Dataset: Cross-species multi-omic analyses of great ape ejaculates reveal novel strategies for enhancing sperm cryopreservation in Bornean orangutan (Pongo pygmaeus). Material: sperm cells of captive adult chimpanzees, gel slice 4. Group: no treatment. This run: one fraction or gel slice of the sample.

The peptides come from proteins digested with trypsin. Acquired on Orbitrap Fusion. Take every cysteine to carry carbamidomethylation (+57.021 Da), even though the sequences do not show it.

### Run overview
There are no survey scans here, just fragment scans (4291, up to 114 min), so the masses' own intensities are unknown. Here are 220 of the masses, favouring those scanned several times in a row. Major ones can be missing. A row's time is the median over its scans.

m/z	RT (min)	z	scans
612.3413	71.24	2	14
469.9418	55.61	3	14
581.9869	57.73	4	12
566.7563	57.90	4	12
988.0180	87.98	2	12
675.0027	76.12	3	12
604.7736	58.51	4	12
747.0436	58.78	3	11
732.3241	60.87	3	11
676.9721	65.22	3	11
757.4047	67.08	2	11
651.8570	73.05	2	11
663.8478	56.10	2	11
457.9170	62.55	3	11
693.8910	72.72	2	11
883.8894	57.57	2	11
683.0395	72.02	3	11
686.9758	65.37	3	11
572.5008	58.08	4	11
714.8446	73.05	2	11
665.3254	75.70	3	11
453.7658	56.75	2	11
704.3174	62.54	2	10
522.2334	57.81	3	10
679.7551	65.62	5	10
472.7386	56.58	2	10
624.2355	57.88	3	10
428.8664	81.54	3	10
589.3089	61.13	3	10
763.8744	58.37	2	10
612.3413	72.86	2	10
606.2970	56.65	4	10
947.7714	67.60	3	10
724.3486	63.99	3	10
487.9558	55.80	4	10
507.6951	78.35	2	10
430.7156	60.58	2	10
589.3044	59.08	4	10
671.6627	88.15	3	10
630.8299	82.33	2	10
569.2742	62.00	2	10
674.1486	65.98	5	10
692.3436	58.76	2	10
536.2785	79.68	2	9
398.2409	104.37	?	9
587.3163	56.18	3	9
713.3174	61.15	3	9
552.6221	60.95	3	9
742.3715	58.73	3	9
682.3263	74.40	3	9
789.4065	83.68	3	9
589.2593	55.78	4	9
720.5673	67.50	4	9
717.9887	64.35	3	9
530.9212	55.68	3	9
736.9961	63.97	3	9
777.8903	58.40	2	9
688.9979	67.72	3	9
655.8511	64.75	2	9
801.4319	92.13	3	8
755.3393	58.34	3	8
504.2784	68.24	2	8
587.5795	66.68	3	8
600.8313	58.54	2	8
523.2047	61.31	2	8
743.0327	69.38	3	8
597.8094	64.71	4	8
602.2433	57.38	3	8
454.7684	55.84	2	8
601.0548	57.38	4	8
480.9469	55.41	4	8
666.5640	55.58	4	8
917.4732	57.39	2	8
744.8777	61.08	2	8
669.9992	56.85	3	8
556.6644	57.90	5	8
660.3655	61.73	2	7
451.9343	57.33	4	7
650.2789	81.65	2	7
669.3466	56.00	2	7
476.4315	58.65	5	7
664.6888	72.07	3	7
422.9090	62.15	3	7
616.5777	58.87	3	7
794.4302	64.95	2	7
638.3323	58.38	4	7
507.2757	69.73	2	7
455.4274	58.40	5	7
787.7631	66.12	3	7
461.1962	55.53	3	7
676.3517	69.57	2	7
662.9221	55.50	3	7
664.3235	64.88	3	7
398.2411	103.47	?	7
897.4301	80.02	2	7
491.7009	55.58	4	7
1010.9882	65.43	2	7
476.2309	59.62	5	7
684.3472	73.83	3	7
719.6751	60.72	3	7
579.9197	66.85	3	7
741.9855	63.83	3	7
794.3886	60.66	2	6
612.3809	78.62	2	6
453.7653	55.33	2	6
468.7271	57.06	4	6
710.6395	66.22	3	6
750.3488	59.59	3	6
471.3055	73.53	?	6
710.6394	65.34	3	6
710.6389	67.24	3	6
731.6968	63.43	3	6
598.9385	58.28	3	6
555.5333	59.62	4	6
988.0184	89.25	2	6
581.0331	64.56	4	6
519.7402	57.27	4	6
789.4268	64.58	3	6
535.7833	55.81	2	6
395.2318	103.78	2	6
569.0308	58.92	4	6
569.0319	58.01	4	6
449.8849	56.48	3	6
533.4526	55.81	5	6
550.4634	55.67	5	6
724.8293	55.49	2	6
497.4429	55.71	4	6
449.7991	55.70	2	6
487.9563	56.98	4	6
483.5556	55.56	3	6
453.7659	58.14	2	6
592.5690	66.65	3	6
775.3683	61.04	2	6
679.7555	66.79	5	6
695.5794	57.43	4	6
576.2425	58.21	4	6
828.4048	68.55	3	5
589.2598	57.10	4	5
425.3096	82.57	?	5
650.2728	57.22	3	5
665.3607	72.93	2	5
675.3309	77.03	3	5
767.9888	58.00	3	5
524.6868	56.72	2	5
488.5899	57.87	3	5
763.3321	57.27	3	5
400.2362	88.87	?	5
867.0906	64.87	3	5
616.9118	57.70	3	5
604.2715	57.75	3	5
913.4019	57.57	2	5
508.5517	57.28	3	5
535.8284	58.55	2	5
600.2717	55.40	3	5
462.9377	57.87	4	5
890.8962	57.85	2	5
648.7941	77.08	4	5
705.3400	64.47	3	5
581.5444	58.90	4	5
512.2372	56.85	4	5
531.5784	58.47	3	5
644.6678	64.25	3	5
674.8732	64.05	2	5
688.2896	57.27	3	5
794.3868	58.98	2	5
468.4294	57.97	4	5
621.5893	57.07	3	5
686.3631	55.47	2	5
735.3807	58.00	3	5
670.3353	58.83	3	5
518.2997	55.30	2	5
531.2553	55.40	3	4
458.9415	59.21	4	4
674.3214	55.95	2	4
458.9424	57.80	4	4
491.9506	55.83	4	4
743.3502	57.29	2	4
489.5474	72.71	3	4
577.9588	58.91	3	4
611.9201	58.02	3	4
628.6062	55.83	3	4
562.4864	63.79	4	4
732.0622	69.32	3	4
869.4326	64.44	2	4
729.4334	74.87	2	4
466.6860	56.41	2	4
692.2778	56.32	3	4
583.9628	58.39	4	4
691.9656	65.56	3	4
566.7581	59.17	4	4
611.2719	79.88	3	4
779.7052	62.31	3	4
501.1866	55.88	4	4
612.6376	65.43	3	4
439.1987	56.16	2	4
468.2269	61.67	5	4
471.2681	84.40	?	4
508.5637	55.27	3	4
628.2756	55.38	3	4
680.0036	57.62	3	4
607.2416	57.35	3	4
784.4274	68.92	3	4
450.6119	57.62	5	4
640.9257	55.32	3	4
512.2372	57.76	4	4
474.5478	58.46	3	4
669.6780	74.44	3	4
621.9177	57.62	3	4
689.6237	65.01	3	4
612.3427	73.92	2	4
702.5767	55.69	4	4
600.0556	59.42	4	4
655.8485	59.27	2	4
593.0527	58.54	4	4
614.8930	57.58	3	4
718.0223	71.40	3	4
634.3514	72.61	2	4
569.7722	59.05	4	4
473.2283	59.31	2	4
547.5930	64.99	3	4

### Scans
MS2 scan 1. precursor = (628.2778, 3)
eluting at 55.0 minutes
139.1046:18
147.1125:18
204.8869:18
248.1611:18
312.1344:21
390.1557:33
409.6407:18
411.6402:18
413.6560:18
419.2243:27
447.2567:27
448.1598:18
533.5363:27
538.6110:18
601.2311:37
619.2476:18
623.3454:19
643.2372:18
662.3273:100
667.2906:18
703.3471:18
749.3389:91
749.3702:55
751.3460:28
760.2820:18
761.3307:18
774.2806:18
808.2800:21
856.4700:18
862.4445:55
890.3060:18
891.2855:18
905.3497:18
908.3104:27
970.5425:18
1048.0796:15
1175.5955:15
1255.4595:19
First choice: SCAAAGTECLISGWGNTK 0.90
Fragment annotation:
147.1125  y1
248.1611  y2
419.2243  y4
601.2311  b7-18
619.2476  b7
662.3273  y6
749.3702  y7
862.4445  y8
890.3060  b9-18
908.3104  b9

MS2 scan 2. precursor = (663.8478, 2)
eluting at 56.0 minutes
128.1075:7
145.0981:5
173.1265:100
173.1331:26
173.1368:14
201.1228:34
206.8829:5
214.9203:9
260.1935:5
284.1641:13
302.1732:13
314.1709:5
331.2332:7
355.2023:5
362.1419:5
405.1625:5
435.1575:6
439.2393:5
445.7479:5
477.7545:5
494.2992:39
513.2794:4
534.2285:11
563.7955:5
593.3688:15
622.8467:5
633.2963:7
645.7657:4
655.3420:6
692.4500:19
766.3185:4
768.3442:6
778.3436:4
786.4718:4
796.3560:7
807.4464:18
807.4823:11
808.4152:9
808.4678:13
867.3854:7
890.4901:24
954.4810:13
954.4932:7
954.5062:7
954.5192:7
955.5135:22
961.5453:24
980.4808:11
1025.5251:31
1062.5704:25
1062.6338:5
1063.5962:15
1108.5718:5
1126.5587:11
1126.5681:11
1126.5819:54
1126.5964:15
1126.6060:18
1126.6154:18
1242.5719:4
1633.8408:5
First choice: TVTAM[Oxidation]DVVYALK 0.99
Fragment annotation:
173.1265  a2
201.1228  b2
260.1935  y2
284.1641  b3-18
302.1732  b3
314.1709  DVV internal
331.2332  y3
355.2023  b4-18
435.1575  TAM[Oxidation]D internal
477.7545  y8^2+
494.2992  y4
513.2794  y9^2+
563.7955  y10^2+
593.3688  y5
655.3420  prec-17^2+
807.4464  y7
954.4932  y8
1025.5251  y9
1108.5718  y10-18
1126.5819  y10

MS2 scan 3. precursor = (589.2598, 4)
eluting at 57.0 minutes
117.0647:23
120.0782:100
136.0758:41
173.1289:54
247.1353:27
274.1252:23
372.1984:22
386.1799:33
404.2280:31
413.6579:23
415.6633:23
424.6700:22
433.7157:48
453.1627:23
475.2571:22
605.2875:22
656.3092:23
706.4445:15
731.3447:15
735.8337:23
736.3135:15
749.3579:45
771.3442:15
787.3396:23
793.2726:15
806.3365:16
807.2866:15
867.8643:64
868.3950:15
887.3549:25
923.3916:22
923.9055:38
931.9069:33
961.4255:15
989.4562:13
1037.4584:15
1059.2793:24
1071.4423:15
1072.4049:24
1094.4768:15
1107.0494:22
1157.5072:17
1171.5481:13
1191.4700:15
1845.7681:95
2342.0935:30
First choice: GSFSIQYTYHVDANDHDQTR 0.90
Fragment annotation:
117.0647  a2
120.0782  immonium F
136.0758  immonium Y
386.1799  y6^2+
404.2280  y3
656.3092  y5
735.8337  y12^2+
771.3442  y6
867.8643  y14^2+
923.3916  y15-17^2+
931.9069  y15^2+
1071.4423  y9
1845.7681  y15-17

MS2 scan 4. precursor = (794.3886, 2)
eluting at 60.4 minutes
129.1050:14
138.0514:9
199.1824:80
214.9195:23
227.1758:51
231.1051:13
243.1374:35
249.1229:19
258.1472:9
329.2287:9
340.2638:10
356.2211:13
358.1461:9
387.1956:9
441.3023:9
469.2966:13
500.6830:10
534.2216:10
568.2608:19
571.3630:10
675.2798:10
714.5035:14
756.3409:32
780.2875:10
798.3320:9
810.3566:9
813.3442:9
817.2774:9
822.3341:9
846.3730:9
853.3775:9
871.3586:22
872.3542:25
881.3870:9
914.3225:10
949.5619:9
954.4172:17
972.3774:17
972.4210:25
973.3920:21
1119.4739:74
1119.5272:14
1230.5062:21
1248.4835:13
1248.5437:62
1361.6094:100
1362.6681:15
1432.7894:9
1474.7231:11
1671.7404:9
First choice: LLLEFTDTSYEEK 0.99
Fragment annotation:
199.1824  a2
227.1758  b2
249.1229  FT internal
258.1472  y2-18
340.2638  b3
469.2966  b4
568.2608  y4
756.3409  y6
871.3586  y7
872.3542  y7 isotope
954.4172  y8-18
972.4210  y8
1119.4739  y9
1230.5062  y10-18
1248.5437  y10
1361.6094  y11
1474.7231  y12

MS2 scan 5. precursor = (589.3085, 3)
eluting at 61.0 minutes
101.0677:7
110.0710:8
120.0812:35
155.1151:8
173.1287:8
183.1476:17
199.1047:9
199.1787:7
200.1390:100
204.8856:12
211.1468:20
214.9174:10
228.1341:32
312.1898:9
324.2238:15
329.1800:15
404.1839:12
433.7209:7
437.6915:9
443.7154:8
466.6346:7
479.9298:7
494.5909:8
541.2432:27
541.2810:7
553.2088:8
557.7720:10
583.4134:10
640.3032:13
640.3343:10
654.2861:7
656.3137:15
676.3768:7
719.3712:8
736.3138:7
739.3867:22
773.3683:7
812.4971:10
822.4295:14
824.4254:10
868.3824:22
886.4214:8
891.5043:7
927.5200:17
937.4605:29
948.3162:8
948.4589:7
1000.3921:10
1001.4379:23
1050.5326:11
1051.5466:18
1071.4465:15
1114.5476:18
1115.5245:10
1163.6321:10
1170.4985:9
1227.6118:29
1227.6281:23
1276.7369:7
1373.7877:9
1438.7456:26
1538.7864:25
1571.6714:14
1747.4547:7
First choice: NITPLLLDM[Oxidation]VVHNDR 0.99
Fragment annotation:
110.0710  immonium H
200.1390  a2
228.1341  b2
312.1898  ITP internal
329.1800  b3
404.1839  y3
443.7154  y7^2+
541.2432  y4
557.7720  y9^2+
719.3712  y12^2+
739.3867  y6
886.4214  y7
1001.4379  y8
1050.5326  y9-64
1114.5476  y9
1227.6118  y10
1538.7864  y13

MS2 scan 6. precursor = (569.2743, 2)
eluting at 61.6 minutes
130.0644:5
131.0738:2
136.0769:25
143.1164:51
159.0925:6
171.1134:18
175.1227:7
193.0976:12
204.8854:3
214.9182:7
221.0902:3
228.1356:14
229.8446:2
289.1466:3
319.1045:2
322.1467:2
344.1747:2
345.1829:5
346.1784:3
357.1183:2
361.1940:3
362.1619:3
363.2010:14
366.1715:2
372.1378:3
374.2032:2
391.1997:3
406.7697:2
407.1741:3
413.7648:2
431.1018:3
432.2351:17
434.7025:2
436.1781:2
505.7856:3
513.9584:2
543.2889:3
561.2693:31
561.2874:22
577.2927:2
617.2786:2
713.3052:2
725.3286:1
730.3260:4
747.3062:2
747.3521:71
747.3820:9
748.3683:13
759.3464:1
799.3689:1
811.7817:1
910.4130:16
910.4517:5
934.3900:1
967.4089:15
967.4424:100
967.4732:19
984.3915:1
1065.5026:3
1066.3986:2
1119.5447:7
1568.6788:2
First choice: GLGYWEAWR 0.99
Fragment annotation:
136.0769  immonium Y
143.1164  a2
159.0925  immonium W
171.1134  b2
193.0976  GY-28 internal
221.0902  GY internal
228.1356  b3
344.1747  y2-17
361.1940  y2
363.2010  a4
391.1997  b4
407.1741  GYW internal
432.2351  y3
561.2693  y4
730.3260  y5-17
747.3521  y5
759.3464  b7-18
910.4130  y6
967.4424  y7

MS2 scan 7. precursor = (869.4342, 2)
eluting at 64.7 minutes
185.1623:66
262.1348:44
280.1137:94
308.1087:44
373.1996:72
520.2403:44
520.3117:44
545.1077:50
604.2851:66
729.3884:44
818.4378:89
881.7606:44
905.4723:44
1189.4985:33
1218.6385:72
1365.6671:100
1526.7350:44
First choice: VICFVDVSTLNVEDK 0.90
Fragment annotation:
185.1623  a2
262.1348  y2
280.1137  CF-28 internal
308.1087  CF internal
604.2851  y5
818.4378  y7
905.4723  y8
1218.6385  y11
1365.6671  y12

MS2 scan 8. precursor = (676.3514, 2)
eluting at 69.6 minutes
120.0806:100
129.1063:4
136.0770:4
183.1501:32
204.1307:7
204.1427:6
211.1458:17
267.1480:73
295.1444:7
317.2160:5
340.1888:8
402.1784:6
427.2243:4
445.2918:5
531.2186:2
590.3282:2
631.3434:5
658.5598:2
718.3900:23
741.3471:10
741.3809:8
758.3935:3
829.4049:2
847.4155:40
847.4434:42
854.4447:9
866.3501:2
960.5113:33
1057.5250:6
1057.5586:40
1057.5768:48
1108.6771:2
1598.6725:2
First choice: FFPLESWQIGK 0.99
Fragment annotation:
120.0806  immonium F
204.1307  y2
267.1480  a2
295.1444  b2
317.2160  y3
402.1784  SWQ internal
531.2186  ESWQ internal
718.3900  y6
829.4049  y7-18
847.4434  y7
960.5113  y8
1057.5586  y9

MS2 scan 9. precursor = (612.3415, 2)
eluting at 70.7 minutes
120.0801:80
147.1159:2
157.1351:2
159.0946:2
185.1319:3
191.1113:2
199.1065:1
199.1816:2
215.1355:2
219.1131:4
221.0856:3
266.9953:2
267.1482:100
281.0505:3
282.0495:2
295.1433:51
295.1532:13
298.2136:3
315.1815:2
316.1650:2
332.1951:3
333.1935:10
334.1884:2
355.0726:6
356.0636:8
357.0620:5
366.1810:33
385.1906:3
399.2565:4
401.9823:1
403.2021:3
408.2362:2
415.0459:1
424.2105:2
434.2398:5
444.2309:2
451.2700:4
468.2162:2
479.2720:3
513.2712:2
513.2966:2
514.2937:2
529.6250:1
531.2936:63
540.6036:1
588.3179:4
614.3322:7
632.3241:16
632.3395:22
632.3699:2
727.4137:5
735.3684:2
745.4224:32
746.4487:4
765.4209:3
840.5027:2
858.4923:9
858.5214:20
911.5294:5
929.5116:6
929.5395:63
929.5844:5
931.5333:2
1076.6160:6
First choice: FFALLTPTWK 0.99
Fragment annotation:
120.0801  immonium F
159.0946  immonium W
199.1065  TP internal
219.1131  FA internal
267.1482  a2
295.1433  b2
298.2136  ALL internal
315.1815  y2-18
316.1650  y2-17
332.1951  FAL internal
333.1935  y2
366.1810  b3
434.2398  y3
451.2700  a4
479.2720  b4
531.2936  y4
614.3322  y5-18
632.3395  y5
727.4137  y6-18
745.4224  y6
840.5027  y7-18
858.5214  y7
911.5294  y8-18
929.5395  y8
1076.6160  y9

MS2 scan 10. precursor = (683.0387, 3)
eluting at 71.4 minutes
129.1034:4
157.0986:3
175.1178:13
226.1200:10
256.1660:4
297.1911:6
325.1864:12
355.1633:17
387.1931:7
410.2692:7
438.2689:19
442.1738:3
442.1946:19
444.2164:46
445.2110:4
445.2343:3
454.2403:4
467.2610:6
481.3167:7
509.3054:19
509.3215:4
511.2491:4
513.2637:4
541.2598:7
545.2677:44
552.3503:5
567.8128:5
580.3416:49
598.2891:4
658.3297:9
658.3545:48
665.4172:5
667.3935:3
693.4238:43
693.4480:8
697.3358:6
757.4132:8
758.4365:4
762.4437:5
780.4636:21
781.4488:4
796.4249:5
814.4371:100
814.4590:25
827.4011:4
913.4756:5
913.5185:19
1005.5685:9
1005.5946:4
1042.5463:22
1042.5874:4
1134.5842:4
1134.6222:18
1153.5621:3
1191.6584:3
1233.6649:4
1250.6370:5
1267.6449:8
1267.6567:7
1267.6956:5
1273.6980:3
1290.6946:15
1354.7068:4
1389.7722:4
First choice: PGGLLAAISPQEVGVLTGPDR 0.99
Fragment annotation:
175.1178  y1
256.1660  LAA internal
297.1911  a4
325.1864  b4
387.1931  y3
438.2689  b5
444.2164  y4
509.3054  b6
511.2491  PQEVG internal
513.2637  y10-17^2+
545.2677  y5
552.3503  a7
580.3416  b7
658.3545  y6
693.4238  b8
757.4132  y7
762.4437  b9-18
780.4636  b9
796.4249  y8-18
814.4371  y8
913.5185  y9
1005.5685  b11
1042.5463  y10
1134.6222  b12
1153.5621  y11-17
1233.6649  b13
1250.6370  y12-17
1267.6567  y12
1290.6946  b14
1354.7068  y13
1389.7722  b15

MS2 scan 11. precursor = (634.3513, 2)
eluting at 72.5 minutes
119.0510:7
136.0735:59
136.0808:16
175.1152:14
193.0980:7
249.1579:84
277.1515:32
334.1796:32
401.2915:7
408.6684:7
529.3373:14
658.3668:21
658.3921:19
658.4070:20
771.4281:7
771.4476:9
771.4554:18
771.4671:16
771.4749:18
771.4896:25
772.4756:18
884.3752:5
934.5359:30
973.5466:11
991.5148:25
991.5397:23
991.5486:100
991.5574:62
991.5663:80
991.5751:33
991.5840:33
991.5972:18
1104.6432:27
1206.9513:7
First choice: YLGYLEQLLR 0.99
Fragment annotation:
136.0735  immonium Y
249.1579  a2
277.1515  b2
334.1796  b3
401.2915  y3
529.3373  y4
658.3921  y5
771.4749  y6
772.4756  y6 isotope
934.5359  y7
973.5466  y8-18
991.5574  y8
1104.6432  y9

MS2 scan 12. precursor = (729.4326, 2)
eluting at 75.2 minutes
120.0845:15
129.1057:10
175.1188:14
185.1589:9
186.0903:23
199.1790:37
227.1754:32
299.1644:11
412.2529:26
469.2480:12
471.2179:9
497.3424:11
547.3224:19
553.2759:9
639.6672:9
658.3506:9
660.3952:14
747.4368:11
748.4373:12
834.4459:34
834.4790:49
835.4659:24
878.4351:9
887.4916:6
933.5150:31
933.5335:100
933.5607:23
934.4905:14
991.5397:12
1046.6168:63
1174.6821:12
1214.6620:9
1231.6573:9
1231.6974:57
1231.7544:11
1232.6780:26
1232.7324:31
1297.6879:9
First choice: LIGQIVSSITASLR 0.99
Fragment annotation:
175.1188  y1
199.1790  a2
227.1754  b2
412.2529  b4
547.3224  y5
660.3952  y6
747.4368  y7
834.4790  y8
933.5335  y9
1046.6168  y10
1174.6821  y11
1214.6620  y12-17
1231.6974  y12

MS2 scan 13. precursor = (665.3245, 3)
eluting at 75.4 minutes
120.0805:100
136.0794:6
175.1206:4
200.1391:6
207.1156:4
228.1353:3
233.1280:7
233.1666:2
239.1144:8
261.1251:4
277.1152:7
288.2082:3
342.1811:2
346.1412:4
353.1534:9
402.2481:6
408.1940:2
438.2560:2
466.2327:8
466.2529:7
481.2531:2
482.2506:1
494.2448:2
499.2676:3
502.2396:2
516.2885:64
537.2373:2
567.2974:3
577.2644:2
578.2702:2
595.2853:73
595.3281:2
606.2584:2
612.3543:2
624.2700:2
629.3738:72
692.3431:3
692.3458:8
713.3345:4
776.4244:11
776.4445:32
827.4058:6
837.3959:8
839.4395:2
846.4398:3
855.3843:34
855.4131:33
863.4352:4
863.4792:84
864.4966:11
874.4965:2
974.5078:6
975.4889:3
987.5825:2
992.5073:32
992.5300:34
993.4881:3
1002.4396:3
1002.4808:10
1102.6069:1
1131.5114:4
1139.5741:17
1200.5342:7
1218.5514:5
First choice: THNLEPYFESFINNLR 0.99
Fragment annotation:
120.0805  immonium F
175.1206  y1
200.1391  NL-28 internal
228.1353  NL internal
233.1280  PY-28 internal
239.1144  b2
261.1251  PY internal
288.2082  y2
342.1811  INN internal
353.1534  b3
402.2481  y3
408.1940  PYF internal
466.2327  b4
499.2676  y4-17
516.2885  y4
537.2373  EPYF internal
577.2644  b5-18
595.2853  b5
612.3543  y5-17
624.2700  PYFES internal
629.3738  y5
692.3431  b6
776.4445  y6
827.4058  a7
837.3959  b7-18
846.4398  y7-17
855.4131  b7
863.4792  y7
974.5078  y8-18
975.4889  y8-17
992.5073  y8
1002.4808  b8
1131.5114  b9
1139.5741  y9
1200.5342  b10-18
1218.5514  b10

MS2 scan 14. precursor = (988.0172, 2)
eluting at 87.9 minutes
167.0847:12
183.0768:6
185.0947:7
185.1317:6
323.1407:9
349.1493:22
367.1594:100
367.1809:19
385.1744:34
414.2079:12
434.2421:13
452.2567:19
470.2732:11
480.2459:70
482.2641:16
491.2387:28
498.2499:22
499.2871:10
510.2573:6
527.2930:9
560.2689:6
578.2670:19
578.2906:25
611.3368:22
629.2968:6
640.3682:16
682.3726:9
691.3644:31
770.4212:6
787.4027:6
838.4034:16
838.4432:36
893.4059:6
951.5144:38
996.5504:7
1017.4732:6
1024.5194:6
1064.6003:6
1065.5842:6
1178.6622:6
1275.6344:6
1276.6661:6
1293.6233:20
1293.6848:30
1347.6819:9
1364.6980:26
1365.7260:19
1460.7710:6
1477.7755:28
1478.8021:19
First choice: [Gln->pyro-Glu]-QATTIIADNIIFLSDQTK 0.99
Fragment annotation:
183.0768  b2
367.1594  b4-18
385.1744  b4
480.2459  b5-18
491.2387  y4
498.2499  b5
560.2689  y5-18
578.2670  y5
611.3368  b6
682.3726  b7
691.3644  y6
838.4432  y7
951.5144  y8
1024.5194  b10
1064.6003  y9
1178.6622  y10
1275.6344  y11-18
1276.6661  y11-17
1293.6848  y11
1347.6819  y12-17
1364.6980  y12
1460.7710  y13-17
1477.7755  y13

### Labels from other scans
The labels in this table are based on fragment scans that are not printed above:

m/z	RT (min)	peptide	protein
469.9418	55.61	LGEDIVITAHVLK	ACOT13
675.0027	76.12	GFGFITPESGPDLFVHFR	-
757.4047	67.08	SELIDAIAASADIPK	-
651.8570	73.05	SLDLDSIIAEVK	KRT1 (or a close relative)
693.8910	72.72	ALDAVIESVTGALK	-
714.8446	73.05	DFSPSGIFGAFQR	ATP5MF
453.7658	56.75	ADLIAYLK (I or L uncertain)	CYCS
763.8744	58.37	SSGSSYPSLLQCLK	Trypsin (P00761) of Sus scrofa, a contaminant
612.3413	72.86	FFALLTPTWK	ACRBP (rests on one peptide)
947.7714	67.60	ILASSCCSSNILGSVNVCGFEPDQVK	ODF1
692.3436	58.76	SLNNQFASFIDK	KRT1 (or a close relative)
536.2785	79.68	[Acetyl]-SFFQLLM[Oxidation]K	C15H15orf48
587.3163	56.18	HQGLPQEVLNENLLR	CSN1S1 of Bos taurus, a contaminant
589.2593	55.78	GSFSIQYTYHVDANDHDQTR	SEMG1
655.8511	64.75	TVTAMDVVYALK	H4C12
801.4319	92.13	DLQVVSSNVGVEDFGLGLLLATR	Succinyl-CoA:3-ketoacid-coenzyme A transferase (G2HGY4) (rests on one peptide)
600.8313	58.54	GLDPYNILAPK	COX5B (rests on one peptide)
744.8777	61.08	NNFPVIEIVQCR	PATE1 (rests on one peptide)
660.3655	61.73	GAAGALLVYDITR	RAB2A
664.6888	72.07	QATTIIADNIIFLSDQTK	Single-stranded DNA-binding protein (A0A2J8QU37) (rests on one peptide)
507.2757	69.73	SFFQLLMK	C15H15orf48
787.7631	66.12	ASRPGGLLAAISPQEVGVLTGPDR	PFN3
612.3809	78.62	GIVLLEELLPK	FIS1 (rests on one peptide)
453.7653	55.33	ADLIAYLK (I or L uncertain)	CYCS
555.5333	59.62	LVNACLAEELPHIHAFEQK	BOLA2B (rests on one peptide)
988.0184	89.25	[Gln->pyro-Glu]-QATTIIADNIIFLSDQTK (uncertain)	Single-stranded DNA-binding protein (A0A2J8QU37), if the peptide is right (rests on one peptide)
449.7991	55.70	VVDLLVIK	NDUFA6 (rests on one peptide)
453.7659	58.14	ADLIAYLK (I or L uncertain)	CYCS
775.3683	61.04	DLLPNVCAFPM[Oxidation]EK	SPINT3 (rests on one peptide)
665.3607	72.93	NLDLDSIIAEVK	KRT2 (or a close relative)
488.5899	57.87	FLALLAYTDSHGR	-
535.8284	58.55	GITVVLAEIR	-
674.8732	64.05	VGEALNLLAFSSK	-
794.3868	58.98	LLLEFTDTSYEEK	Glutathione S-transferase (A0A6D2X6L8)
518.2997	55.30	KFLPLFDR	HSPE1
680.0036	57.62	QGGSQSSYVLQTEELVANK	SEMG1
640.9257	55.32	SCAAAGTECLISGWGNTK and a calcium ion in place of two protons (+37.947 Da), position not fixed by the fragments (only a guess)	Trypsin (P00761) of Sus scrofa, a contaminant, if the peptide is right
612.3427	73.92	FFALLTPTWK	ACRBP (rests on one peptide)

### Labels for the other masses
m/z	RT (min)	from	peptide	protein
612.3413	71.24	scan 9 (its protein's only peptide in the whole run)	FFALLTPTWK	ACRBP (rests on one peptide)
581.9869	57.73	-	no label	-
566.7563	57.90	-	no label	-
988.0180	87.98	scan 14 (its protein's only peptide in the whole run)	[Gln->pyro-Glu]-QATTIIADNIIFLSDQTK	Single-stranded DNA-binding protein (A0A2J8QU37) (rests on one peptide)
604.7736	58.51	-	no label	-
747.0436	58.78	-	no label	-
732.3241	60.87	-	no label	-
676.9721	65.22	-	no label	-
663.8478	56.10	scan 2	TVTAM[Oxidation]DVVYALK	H4C12
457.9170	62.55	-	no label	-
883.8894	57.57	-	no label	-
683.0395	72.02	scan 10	PGGLLAAISPQEVGVLTGPDR	PFN3
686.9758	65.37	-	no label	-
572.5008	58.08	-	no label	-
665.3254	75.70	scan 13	THNLEPYFESFINNLR	KRT1 (or a close relative)
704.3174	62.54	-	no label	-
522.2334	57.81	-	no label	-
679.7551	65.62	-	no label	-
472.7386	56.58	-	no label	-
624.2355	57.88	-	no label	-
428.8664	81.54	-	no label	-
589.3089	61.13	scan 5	NITPLLLDM[Oxidation]VVHNDR	H2AB3
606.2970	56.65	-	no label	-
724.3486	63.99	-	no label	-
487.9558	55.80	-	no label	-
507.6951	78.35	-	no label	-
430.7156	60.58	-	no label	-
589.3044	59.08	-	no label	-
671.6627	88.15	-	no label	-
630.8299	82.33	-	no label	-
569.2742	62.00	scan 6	GLGYWEAWR	SPACA3
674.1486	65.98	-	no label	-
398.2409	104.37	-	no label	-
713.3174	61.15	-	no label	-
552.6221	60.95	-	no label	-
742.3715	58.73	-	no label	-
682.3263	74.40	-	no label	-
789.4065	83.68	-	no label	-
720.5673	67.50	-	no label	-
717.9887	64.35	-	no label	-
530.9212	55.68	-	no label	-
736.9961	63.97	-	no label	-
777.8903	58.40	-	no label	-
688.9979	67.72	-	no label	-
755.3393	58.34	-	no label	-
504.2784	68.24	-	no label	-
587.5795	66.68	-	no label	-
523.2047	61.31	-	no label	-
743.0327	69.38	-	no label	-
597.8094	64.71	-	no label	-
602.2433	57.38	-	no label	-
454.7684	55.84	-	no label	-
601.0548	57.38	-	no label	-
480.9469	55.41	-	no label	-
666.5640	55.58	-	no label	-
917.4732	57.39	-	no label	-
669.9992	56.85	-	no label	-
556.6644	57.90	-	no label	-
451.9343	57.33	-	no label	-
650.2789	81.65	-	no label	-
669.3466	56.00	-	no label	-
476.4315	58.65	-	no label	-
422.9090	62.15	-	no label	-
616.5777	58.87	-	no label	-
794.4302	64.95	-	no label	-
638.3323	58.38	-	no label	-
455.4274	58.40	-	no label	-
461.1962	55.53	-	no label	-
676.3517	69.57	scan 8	FFPLESWQIGK	D-dopachrome decarboxylase (A0A663DIL7)
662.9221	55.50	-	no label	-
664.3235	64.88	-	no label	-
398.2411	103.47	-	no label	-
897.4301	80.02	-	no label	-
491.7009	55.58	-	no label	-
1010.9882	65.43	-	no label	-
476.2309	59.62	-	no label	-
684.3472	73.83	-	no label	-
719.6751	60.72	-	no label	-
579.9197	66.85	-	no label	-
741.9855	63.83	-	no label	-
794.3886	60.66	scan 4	LLLEFTDTSYEEK	Glutathione S-transferase (A0A6D2X6L8)
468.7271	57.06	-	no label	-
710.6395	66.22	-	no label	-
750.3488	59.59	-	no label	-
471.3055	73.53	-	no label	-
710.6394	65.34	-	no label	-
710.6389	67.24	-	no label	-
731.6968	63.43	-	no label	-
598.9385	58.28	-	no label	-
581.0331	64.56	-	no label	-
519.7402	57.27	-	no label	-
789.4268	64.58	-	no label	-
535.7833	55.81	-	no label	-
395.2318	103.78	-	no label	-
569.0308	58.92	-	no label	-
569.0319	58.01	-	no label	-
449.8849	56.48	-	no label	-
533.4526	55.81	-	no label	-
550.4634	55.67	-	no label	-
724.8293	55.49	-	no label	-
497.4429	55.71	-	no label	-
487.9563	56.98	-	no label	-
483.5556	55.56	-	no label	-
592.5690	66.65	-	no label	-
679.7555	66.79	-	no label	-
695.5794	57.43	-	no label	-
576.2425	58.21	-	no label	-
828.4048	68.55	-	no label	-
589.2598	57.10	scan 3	GSFSIQYTYHVDANDHDQTR	SEMG1
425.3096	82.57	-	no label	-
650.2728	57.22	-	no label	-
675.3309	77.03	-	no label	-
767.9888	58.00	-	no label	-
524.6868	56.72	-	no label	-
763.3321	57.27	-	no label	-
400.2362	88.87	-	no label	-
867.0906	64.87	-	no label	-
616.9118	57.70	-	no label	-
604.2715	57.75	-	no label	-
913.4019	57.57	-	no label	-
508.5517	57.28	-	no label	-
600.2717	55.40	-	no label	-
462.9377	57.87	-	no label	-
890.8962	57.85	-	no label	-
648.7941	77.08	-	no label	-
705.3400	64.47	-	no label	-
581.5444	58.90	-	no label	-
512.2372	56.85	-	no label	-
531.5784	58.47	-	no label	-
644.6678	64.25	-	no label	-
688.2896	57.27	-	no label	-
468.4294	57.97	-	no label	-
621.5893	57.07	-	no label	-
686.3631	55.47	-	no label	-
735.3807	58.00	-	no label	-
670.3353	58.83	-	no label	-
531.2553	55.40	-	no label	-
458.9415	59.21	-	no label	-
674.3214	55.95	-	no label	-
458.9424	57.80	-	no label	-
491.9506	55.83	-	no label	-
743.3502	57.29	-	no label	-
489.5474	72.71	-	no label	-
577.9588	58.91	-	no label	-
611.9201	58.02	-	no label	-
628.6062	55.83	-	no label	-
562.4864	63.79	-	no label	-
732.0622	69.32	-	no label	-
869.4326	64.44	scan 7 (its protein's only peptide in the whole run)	VICFVDVSTLNVEDK	AKAP4 isoform 1 (A0A2J8JH75) (rests on one peptide)
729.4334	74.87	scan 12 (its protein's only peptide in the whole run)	LIGQIVSSITASLR	Tubulin alpha chain (A0A2I3RDC8) (rests on one peptide)
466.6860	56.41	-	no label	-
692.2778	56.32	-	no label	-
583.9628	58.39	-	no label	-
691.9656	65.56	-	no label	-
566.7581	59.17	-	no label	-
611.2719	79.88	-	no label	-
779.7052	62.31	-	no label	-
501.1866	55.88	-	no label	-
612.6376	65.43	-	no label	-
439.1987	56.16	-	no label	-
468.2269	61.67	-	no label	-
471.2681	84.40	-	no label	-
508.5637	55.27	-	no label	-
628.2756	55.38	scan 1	SCAAAGTECLISGWGNTK	Trypsin (P00761) of Sus scrofa, a contaminant
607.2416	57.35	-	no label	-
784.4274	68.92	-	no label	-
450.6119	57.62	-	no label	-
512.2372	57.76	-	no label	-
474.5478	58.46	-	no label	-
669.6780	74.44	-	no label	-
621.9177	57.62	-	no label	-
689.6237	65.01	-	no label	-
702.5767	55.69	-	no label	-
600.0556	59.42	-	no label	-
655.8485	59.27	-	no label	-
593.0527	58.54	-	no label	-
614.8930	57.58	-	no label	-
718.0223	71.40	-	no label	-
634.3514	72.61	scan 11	YLGYLEQLLR	CSN1S1 of Bos taurus, a contaminant
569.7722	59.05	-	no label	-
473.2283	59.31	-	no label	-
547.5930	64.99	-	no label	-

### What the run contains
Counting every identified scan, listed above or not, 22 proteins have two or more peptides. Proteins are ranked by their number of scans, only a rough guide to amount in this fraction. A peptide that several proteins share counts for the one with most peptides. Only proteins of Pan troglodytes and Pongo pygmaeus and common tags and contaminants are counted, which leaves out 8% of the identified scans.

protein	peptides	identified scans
Trypsin (P00761, Sus scrofa), a common contaminant	5	144
C15orf48 isoform 2 (C15H15orf48, A0A6D2XPW7)	2	74
Histone H4 (H4C12, A0A2I3RAJ6)	2	59
Outer dense fiber protein 1 (ODF1, G2HE25)	2	49
Acyl-coenzyme A thioesterase 13 (ACOT13, H2QSD9)	2	41
Semenogelin I isoform a preproprotein (SEMG1, A4K2P2)	3	39
ATP synthase F(0) complex subunit f, mitochondrial (ATP5MF, A0A2I3RLZ7)	2	32
Keratin, type II cytoskeletal 1 (KRT1, A5A6M6)	3	31
Alpha-S1-casein (CSN1S1, P02662, Bos taurus), a common contaminant	3	31
Cytochrome c (CYCS, P99998)	3	29
Profilin (PFN3, A0A2I3RE90)	3	23
10 kDa heat shock protein, mitochondrial (HSPE1, H2QJ71)	3	22
Glutathione S-transferase (CK820_G0043735, A0A6D2X6L8)	3	19
Histone H2A (H2AB3, H2RHT0)	3	15
Sperm acrosome membrane-associated protein 3 (SPACA3, B6VH76)	2	13
NADH dehydrogenase [ubiquinone] 1 alpha subcomplex subunit 11 (NDUFA11, Q0MQC0)	2	10
LYZL4 isoform 1 (LYZL4, A0A663DGK7)	2	10
small monomeric GTPase (RAB2A, G2HDW3)	2	8
D-dopachrome decarboxylase (CK820_G0051745, A0A663DIL7)	2	8
Keratin 2 (KRT2, H2RBA1)	2	6
ROPN1B isoform 1 (ROPN1B, A0A6D2YC14)	2	2
Profilin (PFN1, A0A6D2X471)	2	2